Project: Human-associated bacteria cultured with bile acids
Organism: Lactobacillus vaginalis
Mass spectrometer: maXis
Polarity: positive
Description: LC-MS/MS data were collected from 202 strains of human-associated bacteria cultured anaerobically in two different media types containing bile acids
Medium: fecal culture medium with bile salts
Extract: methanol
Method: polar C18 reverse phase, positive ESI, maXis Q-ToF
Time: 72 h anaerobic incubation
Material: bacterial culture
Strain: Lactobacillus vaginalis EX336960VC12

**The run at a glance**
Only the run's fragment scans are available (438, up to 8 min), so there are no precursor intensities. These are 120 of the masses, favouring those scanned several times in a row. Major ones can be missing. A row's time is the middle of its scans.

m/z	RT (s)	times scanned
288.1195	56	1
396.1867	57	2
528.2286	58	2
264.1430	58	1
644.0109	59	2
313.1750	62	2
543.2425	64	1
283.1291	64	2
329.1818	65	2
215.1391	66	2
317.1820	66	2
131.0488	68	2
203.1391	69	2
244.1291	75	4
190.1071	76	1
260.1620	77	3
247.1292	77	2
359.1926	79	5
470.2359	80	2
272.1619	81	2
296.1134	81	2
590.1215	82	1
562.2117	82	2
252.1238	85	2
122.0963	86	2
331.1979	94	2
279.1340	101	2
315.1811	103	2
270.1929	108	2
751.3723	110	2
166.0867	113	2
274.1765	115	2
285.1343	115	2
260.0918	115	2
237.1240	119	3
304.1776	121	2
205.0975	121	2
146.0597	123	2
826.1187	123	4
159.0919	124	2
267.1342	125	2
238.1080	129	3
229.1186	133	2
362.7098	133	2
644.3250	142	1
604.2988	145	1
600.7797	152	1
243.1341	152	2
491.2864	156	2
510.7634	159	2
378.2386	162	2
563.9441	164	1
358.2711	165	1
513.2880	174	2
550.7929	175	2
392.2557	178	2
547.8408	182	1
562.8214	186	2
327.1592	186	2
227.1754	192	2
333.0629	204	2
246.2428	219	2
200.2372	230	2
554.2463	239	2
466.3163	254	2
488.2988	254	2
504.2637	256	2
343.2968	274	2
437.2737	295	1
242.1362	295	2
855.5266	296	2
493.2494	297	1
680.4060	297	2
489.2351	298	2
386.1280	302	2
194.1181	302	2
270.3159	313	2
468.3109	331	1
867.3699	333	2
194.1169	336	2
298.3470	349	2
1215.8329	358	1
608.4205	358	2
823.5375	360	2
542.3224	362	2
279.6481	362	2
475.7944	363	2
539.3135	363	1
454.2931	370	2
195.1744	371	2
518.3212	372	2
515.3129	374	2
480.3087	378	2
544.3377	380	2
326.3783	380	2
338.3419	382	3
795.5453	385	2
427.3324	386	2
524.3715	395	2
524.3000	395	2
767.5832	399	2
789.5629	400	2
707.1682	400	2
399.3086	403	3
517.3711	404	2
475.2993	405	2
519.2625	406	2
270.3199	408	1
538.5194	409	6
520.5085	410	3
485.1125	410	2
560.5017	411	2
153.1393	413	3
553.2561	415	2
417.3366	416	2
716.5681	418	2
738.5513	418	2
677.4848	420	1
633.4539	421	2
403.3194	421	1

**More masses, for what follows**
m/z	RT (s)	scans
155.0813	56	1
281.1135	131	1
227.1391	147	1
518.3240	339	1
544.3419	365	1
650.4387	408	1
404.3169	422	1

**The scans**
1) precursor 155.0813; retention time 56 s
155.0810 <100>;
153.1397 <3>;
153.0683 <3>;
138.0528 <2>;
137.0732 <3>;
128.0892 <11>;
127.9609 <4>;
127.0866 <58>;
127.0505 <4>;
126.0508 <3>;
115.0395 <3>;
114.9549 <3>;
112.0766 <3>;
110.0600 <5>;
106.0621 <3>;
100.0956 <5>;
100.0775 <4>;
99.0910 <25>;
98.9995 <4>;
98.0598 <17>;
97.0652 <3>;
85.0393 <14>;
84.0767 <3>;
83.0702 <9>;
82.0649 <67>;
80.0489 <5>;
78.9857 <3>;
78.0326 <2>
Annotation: [M+H]+ of C7H10N2O2; probably Cyclo-prolylglycine, O=C1NCC(=O)N2CCCC12 or a near isomer. (p = 0.79). Likely class: Carboxylic acids and derivatives.
Assigned peaks: 80.0489 = C5H6N+; 82.0649 = C5H8N+; 85.0393 = C3H5N2O+; 98.0598 = C5H8NO+; 99.0910 = C5H11N2+; 110.0600 = C6H8NO+; 127.0505 = C5H7N2O2+; 127.0866 = C6H11N2O+; 155.0810 = C7H11N2O2+ precursor

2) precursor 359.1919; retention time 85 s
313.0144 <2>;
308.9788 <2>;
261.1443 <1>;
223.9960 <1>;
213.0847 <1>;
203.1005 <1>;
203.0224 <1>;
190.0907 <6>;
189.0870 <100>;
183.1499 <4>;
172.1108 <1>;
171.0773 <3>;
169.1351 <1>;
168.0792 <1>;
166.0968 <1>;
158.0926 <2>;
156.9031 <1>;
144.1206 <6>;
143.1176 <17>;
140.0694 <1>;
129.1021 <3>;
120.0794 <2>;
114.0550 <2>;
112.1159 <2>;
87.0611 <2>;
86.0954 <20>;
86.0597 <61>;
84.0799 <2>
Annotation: C15H27N4O6+; most likely C15H26N4O6 as [M+H]+. No structure assigned. (p = 0.97). Likely class: Carboxylic acids and derivatives.
Assigned peaks: 86.0597 = C4H8NO+; 86.0954 = C5H12N+; 143.1176 = C7H15N2O+; 189.0870 = C7H13N2O4+
Candidates for C15H26N4O6 [M+H]+, with the chance of each: CC(C)CC(NC(=O)CN)C(=O)N1CC(O)CC1C(=O)NCC(=O)O (in silico), p=10%; CCC(C)C(NC(=O)CN)C(=O)N1CC(O)CC1C(=O)NCC(=O)O (in silico), p=4%; none of these, p=86%

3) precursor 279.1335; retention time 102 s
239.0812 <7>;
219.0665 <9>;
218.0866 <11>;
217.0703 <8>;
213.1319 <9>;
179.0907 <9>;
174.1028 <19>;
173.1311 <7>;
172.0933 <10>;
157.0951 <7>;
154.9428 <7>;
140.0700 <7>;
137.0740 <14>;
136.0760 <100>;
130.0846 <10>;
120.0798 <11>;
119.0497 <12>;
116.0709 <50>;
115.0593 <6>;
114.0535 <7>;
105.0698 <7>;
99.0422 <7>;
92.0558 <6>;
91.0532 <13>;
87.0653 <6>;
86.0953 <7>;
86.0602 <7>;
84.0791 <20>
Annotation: [M+H]+ of C14H18N2O4; probably tyrosyl-proline, NC(Cc1ccc(O)cc1)C(=O)N1CCCC1C(=O)O or a near isomer. (p = 0.76). Likely class: Carboxylic acids and derivatives.
Assigned peaks: 86.0602 = C4H8NO+; 86.0953 = C5H12N+; 91.0532 = C7H7+; 105.0698 = C8H9+; 116.0709 = C5H10NO2+; 119.0497 = C8H7O+; 120.0798 = C8H10N+; 136.0760 = C8H10NO+; 140.0700 = C7H10NO2+; 173.1311 = C13H17+; 174.1028 = C12H14O+•
Candidates for C14H18N2O4 [M+H]+, with the chance of each: tyrosyl-proline, NC(Cc1ccc(O)cc1)C(=O)N1CCCC1C(=O)O, p=24%; none of these, p=76%

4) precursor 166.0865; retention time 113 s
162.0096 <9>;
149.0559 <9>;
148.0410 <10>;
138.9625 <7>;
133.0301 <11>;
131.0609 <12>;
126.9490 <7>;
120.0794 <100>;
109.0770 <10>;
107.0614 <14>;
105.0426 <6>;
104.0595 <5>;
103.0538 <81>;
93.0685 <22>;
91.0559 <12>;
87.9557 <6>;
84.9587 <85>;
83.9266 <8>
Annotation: Likely Phenylalanine, NC(Cc1ccccc1)C(=O)O (C9H11NO2, [M+H]+). (p = 0.85). Likely class: Carboxylic acids and derivatives. A better scan would help confirm this.
Assigned peaks: 103.0538 = C8H7+; 120.0794 = C8H10N+ phenylalanine immonium
Candidates for C9H11NO2 [M+H]+, with the chance of each: Phenylalanine, NC(Cc1ccccc1)C(=O)O, p=85%; none of these, p=15%

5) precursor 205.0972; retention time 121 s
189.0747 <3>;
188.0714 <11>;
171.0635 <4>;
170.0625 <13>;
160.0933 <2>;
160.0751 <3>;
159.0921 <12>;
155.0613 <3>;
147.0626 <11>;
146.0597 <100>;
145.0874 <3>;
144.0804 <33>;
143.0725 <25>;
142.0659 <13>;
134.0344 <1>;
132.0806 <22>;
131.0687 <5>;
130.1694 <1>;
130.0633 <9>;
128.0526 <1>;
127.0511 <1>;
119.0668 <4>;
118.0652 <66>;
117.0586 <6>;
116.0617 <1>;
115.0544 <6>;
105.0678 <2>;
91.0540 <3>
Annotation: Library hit: Tryptophan; C11H12N2O2; [M+H]+; NC(Cc1c[nH]c2ccccc12)C(=O)O. Regioisomers cannot be ruled out by MS2. Class: Organoheterocyclic compounds > Indoles and derivatives.
Assigned peaks: 91.0540 = C7H7+; 115.0544 = C9H7+; 118.0652 = C8H8N+ (*c1c[nH]c2ccccc12); 132.0806 = C9H10N+ (*Cc1c[nH]c2ccccc12); 143.0725 = C10H9N+•; 144.0804 = C10H10N+; 146.0597 = C9H8NO+; 159.0921 = C10H11N2+ tryptophan immonium

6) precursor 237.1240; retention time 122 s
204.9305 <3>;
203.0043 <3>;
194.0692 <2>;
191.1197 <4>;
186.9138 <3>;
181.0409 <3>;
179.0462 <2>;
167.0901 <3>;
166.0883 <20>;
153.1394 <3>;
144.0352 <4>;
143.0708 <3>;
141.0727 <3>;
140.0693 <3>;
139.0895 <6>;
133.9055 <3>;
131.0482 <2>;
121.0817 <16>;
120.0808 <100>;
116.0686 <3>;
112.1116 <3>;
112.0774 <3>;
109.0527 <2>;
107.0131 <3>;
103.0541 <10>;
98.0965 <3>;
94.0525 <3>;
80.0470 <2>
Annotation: C12H17N2O3+; most likely C12H16N2O3 as [M+H]+. No structure assigned. (p = 0.91). Likely class: Carboxylic acids and derivatives. A better scan would help confirm this.
Assigned peaks: 103.0541 = C8H7+; 120.0808 = C8H10N+
Candidates for C12H16N2O3 [M+H]+, with the chance of each: 2-(ethylcarbamoylamino)-3-phenylpropanoic acid, CCNC(=O)NC(Cc1ccccc1)C(=O)O, p=13%; Ala-phe, CC(N)C(=O)NC(Cc1ccccc1)C(=O)O, p=10%; beta-Ala-Phe, NCCC(=O)NC(Cc1ccccc1)C(=O)O, p=4%; none of these, p=73%

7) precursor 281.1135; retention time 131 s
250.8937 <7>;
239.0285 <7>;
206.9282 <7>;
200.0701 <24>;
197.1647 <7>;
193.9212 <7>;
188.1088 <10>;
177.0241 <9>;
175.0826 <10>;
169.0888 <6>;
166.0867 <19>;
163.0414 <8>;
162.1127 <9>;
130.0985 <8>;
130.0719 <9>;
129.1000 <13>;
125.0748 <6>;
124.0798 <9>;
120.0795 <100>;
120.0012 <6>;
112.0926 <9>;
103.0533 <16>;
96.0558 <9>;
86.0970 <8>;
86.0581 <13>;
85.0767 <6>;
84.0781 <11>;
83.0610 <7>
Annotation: [M+H]+ of C13H16N2O5; a weak lead is Asp-Phe, NC(CC(=O)O)C(=O)NC(Cc1ccccc1)C(=O)O or something close to it. A better scan would help confirm this. (p = 0.52).
Assigned peaks: 83.0610 = C4H7N2+; 85.0767 = C4H9N2+; 86.0970 = C5H12N+; 103.0533 = C8H7+; 120.0795 = C8H10N+; 200.0701 = C12H10NO2+

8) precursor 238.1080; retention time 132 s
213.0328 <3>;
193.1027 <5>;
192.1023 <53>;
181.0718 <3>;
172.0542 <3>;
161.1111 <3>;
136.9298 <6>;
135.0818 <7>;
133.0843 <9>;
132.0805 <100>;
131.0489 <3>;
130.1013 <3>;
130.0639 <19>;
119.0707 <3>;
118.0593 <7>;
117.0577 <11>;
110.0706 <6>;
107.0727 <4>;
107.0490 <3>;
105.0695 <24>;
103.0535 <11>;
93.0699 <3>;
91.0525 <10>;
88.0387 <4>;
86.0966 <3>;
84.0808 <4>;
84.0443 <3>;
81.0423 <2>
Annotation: C12H16NO4+; most likely C12H15NO4 as [M+H]+. No structure assigned. (p = 0.92). Likely class: Carboxylic acids and derivatives. A better scan would help confirm this.
Assigned peaks: 103.0535 = C8H7+; 105.0695 = C8H9+; 117.0577 = C8H7N+•; 130.0639 = C9H8N+; 132.0805 = C9H10N+
Candidates for C12H15NO4 [M+H]+, with the chance of each: 2-[(2-methoxyacetyl)amino]-3-phenylpropanoic acid, COCC(=O)NC(Cc1ccccc1)C(=O)O, p=12%; N-lactoyl-phenylalanine, CC(O)C(=O)NC(Cc1ccccc1)C(=O)O, p=5%; none of these, p=83%

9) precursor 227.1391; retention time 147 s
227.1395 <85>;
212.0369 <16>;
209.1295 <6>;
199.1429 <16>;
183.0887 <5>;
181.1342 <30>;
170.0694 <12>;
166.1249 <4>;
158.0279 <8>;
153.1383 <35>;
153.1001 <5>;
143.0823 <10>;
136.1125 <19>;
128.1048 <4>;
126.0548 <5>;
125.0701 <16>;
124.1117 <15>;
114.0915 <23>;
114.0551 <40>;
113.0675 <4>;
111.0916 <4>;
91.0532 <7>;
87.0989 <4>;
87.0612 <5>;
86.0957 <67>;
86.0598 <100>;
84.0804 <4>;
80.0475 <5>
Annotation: Formula C11H18N2O3, ion [M+H]+. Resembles cyclo(L-Leu-L-4-Hyp) (CC(C)CC1NC(=O)C2CC(O)CN2C1=O) but not peak for peak; possibly an isomer. Compound class: Carboxylic acids and derivatives.
Assigned peaks: 86.0598 = C4H8NO+; 86.0957 = C5H12N+; 114.0551 = C5H8NO2+; 114.0915 = C6H12NO+; 124.1117 = C8H14N+; 136.1125 = C9H14N+; 153.1383 = C9H17N2+; 199.1429 = C10H19N2O2+; 227.1395 = C11H19N2O3+ precursor

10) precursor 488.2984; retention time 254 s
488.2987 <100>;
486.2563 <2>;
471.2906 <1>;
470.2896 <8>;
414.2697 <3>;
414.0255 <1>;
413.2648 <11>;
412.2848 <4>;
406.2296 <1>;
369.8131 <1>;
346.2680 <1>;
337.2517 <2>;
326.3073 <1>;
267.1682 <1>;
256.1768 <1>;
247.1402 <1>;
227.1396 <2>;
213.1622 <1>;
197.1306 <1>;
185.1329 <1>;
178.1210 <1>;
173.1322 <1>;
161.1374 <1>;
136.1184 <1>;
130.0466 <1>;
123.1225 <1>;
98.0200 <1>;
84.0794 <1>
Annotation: [M+Na]+ of C26H43NO6; a weak lead is glycocholic acid, CC(CCC(=O)NCC(=O)O)C1CCC2C3C(O)CC4CC(O)CCC4(C)C3CC(O)C12C or something close to it. (p = 0.65). Likely class: Steroids and steroid derivatives.
Assigned peaks: 98.0200 = C2H5NNaO2+; 130.0466 = C3H9NNaO3+; 173.1322 = C13H17+; 178.1210 = C11H16NO+; 213.1622 = C16H21+; 227.1396 = C14H20NaO+; 337.2517 = C24H33O+; 412.2848 = C26H38NO3+; 413.2648 = C24H38NaO4+; 488.2987 = C26H43NNaO6+ precursor

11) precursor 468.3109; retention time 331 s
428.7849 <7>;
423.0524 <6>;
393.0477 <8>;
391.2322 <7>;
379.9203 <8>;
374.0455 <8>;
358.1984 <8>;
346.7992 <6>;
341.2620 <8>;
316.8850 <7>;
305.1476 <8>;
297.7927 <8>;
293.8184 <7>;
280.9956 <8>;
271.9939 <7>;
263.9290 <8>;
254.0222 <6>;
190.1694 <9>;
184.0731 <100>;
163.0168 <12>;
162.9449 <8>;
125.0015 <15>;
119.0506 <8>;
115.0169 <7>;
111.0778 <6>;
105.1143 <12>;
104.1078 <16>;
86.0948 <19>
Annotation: [M+H]+ of LPC 14:0, C22H46NO7P (rule-based lipid annotation).
Assigned peaks: 184.0731 = C5H15NO4P+; 358.1984 = C14H33NO7P+

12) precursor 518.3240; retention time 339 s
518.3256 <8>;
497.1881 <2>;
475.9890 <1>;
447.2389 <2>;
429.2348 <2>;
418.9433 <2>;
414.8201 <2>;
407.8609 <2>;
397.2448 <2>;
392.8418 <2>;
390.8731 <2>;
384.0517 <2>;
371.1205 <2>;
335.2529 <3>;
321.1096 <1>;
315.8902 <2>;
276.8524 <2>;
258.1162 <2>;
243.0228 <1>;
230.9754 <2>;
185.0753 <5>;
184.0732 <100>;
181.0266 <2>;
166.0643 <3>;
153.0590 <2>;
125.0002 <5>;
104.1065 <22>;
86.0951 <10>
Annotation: [M+H]+ of LPC 18:3, C26H48NO7P (rule-based lipid annotation). Double-bond position and branching are not determined.
Assigned peaks: 104.1065 = C5H14NO+; 125.0002 = C2H6O4P+; 184.0732 = C5H15NO4P+; 518.3256 = C26H49NO7P+ precursor

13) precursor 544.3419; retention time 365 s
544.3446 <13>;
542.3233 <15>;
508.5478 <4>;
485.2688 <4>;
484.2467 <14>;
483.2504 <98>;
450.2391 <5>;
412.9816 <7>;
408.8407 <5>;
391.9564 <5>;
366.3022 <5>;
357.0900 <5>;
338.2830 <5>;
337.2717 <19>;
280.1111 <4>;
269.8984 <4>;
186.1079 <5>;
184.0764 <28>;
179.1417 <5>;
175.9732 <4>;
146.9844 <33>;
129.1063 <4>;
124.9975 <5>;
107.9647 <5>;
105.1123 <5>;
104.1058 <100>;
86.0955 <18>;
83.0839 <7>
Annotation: Tentatively the lipid LPC 20:4 (C28H50NO7P, [M+H]+). A better scan would help confirm this. (p = 0.52).
Assigned peaks: 86.0955 = C5H12N+; 104.1058 = C5H14NO+; 146.9844 = C4H4O4P+; 175.9732 = C4H3NO5P+; 179.1417 = C12H19O+; 337.2717 = C21H37O3+

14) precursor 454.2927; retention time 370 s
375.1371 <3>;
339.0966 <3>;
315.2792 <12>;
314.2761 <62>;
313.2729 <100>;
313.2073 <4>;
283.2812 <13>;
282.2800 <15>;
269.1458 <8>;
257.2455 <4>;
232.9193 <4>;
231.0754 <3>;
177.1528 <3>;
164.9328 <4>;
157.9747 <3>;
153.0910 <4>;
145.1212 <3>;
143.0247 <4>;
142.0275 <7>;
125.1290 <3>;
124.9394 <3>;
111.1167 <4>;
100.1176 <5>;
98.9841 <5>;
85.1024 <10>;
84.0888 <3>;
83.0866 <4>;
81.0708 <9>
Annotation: Level 3: LPE 16:0 | C21H44NO7P | [M+H]+. Branching and the place of the chain on the backbone are not determined.
Assigned peaks: 98.9841 = H4O4P+; 111.1167 = C8H15+; 153.0910 = C9H13O2+; 313.2729 = C19H37O3+

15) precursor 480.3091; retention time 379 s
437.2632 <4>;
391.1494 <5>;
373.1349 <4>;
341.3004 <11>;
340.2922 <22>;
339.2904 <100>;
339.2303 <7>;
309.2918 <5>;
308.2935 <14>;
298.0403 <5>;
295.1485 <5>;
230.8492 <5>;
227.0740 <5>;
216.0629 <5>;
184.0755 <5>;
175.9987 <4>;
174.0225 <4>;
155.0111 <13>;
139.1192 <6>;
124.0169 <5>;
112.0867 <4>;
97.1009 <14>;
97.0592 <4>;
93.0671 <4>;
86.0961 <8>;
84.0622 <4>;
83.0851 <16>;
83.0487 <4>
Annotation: [M+H]+ of LPE 18:1, C23H46NO7P (rule-based lipid annotation).
Assigned peaks: 83.0487 = C5H7O+; 83.0851 = C6H11+; 97.1009 = C7H13+; 216.0629 = C5H15NO6P+; 308.2935 = C20H38NO+; 437.2632 = C21H42O7P+

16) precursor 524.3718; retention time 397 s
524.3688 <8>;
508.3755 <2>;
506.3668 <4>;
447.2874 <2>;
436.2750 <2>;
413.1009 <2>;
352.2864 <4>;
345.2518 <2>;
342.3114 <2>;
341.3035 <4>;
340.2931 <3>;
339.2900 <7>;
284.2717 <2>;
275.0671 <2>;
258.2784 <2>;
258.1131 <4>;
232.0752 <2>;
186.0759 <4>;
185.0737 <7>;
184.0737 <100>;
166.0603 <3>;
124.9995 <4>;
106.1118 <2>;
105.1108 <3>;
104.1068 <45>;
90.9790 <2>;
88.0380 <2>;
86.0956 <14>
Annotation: lysophosphatidylcholine; LPC 18:0; C26H54NO7P; [M+H]+. The spectrum gives chain length, not branching or attachment site.
Assigned peaks: 86.0956 = C5H12N+; 104.1068 = C5H14NO+; 124.9995 = C2H6O4P+; 341.3035 = C21H41O3+; 524.3688 = C26H55NO7P+ precursor

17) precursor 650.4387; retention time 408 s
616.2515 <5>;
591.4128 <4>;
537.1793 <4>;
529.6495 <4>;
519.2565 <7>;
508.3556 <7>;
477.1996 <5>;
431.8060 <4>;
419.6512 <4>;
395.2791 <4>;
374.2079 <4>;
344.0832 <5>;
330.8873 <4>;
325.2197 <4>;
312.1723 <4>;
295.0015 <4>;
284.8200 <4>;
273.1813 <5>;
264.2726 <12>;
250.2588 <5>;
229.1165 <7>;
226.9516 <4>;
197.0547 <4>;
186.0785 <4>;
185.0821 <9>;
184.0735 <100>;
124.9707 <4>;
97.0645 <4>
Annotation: Probably PC 25:1;O, C33H64NO9P, as [M+H]+. (p = 0.76).
Assigned peaks: 97.0645 = C6H9O+; 184.0735 = C5H15NO4P+; 374.2079 = C18H33NO5P+

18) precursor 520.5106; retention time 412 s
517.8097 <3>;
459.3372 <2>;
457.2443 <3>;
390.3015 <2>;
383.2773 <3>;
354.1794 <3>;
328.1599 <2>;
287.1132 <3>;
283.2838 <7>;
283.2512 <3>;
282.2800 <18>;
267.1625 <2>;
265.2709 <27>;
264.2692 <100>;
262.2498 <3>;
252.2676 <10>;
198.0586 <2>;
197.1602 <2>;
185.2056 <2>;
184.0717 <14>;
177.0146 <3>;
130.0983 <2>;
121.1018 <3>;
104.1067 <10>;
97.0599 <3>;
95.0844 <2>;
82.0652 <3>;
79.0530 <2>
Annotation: Lipid: Cer 18:1;O2/16:0 (C34H67NO3, [M+H-H2O]+).
Assigned peaks: 252.2676 = C17H34N+

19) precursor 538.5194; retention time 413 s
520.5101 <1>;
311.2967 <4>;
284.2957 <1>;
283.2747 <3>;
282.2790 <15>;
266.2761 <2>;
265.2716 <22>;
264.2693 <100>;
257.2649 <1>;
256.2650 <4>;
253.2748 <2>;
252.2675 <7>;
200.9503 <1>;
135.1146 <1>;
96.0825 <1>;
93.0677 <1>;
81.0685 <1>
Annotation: Comes out with scan 18, and together they fit one molecule, C34H67NO3, as [M+H-H2O]+ there and [M+H]+ here. ceramide; Cer 18:1;O2/16:0; C34H67NO3; [M+H]+. Double-bond positions are not determined.
Assigned peaks: 252.2675 = C17H34N+; 282.2790 = C18H36NO+

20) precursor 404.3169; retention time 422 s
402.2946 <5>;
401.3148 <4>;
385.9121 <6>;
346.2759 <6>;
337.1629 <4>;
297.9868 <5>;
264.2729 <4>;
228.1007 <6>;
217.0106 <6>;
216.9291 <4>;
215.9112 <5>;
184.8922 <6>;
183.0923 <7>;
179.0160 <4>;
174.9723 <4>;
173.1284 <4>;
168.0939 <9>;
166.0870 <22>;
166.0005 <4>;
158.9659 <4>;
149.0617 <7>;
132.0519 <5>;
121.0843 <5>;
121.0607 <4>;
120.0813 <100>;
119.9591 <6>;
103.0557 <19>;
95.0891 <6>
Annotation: [M+H]+ of C25H41NO3; probably Phe-C16:0, CCCCCCCCCCCCCCCC(=O)NC(Cc1ccccc1)C(=O)O or a near isomer. (p = 0.76). Likely class: Carboxylic acids and derivatives.
Assigned peaks: 120.0813 = C8H10N+
Candidates for C25H41NO3 [M+H]+, with the chance of each: Phe-C16:0, CCCCCCCCCCCCCCCC(=O)NC(Cc1ccccc1)C(=O)O, p=47%; none of these, p=53%

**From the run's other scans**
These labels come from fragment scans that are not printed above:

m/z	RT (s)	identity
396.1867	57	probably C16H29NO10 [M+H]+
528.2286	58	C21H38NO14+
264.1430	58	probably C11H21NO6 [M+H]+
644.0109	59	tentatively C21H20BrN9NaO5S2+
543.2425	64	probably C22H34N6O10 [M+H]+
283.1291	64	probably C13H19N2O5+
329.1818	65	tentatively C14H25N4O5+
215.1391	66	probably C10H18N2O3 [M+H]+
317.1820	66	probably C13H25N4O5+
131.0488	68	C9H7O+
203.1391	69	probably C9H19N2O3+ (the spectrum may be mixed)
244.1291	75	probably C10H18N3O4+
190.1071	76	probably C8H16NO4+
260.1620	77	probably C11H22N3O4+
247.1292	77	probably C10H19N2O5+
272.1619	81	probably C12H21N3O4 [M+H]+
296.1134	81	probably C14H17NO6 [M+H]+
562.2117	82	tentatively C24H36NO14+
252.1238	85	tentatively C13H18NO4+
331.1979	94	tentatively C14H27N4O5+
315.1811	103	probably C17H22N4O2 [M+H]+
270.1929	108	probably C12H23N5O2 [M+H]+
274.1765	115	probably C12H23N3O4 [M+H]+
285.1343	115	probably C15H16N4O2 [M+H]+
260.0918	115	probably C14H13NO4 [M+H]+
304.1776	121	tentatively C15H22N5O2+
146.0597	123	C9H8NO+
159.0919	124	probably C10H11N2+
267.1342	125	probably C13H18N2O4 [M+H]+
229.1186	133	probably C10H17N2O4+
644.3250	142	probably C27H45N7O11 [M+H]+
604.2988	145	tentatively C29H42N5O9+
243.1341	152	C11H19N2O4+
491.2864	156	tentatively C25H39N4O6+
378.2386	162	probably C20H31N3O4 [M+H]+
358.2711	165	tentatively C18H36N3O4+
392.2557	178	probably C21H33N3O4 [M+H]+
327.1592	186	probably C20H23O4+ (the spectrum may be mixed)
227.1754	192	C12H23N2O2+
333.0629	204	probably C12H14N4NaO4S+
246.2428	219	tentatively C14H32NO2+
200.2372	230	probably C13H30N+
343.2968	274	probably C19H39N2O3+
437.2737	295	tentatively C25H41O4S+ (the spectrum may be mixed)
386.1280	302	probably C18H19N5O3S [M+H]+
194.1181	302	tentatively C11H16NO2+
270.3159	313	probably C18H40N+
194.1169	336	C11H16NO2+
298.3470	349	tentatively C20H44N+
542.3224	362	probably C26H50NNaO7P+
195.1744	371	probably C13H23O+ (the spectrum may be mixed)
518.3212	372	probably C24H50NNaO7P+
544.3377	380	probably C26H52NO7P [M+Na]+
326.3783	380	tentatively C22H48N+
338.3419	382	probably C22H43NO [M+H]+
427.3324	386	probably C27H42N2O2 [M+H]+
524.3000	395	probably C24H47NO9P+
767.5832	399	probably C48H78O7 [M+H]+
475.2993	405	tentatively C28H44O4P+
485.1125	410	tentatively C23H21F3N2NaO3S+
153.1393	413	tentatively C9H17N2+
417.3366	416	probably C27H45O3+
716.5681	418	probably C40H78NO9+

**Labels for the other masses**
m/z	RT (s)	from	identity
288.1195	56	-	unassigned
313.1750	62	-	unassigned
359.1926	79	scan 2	probably C15H26N4O6 [M+H]+
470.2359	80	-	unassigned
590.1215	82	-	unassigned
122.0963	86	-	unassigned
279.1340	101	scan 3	likely tyrosyl-proline or an isomer, C14H18N2O4 [M+H]+
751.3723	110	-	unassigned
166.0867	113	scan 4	likely Phenylalanine, C9H11NO2 [M+H]+
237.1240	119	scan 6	probably C12H16N2O3 [M+H]+
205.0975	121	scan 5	putatively Tryptophan, C11H12N2O2 [M+H]+
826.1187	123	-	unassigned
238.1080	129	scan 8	probably C12H15NO4 [M+H]+
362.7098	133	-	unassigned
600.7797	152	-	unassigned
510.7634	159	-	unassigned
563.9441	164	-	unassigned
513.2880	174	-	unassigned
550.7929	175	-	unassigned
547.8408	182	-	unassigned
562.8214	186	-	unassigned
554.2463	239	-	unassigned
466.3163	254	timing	probably [M+H]+ of the molecule that gives 488.2988 (tentatively glycocholic acid or an isomer)
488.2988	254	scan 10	tentatively glycocholic acid or an isomer, C26H43NO6 [M+Na]+
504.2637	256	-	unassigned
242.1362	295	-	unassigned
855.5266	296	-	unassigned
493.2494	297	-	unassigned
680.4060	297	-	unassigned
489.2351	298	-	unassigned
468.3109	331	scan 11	LPC 14:0, C22H46NO7P [M+H]+
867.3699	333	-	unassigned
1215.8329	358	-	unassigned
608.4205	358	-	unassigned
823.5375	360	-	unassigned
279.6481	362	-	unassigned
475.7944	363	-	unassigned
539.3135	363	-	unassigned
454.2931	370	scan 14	LPE 16:0, C21H44NO7P [M+H]+
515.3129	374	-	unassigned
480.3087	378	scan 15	LPE 18:1, C23H46NO7P [M+H]+
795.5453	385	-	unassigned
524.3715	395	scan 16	LPC 18:0, C26H54NO7P [M+H]+
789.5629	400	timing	probably [M+Na]+ of the molecule that gives 767.5832 (C48H78O7)
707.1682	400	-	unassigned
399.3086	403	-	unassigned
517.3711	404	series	probably a PEG-type polymer or detergent, in a series 44.026 Da apart in neutral mass
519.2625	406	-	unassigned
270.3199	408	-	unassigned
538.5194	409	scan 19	Cer 18:1;O2/16:0, C34H67NO3 [M+H]+
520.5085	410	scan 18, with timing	probably [M+H-H2O]+ of the molecule that gives 538.5194 (Cer 18:1;O2/16:0)
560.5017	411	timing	probably [M+Na]+ of the molecule that gives 538.5194 (Cer 18:1;O2/16:0)
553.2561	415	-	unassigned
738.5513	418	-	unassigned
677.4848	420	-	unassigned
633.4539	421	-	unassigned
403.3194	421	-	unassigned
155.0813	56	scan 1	likely Cyclo-prolylglycine or an isomer, C7H10N2O2 [M+H]+
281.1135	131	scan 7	tentatively Asp-Phe or an isomer, C13H16N2O5 [M+H]+
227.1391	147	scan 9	tentatively cyclo(L-Leu-L-4-Hyp) or an isomer, C11H18N2O3 [M+H]+
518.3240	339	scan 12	LPC 18:3, C26H48NO7P [M+H]+
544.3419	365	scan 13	tentatively LPC 20:4, C28H50NO7P [M+H]+
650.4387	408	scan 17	likely PC 25:1;O, C33H64NO9P [M+H]+
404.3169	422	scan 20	likely Phe-C16:0 or an isomer, C25H41NO3 [M+H]+

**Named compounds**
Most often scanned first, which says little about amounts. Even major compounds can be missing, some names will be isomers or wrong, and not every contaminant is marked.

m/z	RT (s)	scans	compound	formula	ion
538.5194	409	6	Cer 18:1;O2/16:0	C34H67NO3	[M+H]+
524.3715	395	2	LPC 18:0	C26H54NO7P	[M+H]+
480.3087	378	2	LPE 18:1	C23H46NO7P	[M+H]+
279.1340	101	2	likely tyrosyl-proline or an isomer	C14H18N2O4	[M+H]+
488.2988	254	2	tentatively glycocholic acid or an isomer	C26H43NO6	[M+Na]+
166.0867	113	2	likely Phenylalanine	C9H11NO2	[M+H]+
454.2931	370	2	LPE 16:0	C21H44NO7P	[M+H]+
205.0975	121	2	putatively Tryptophan	C11H12N2O2	[M+H]+
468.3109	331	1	LPC 14:0	C22H46NO7P	[M+H]+
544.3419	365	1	tentatively LPC 20:4	C28H50NO7P	[M+H]+
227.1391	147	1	tentatively cyclo(L-Leu-L-4-Hyp) or an isomer	C11H18N2O3	[M+H]+
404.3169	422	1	likely Phe-C16:0 or an isomer	C25H41NO3	[M+H]+
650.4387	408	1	likely PC 25:1;O	C33H64NO9P	[M+H]+
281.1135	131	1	tentatively Asp-Phe or an isomer	C13H16N2O5	[M+H]+
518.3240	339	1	LPC 18:3	C26H48NO7P	[M+H]+
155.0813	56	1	likely Cyclo-prolylglycine or an isomer	C7H10N2O2	[M+H]+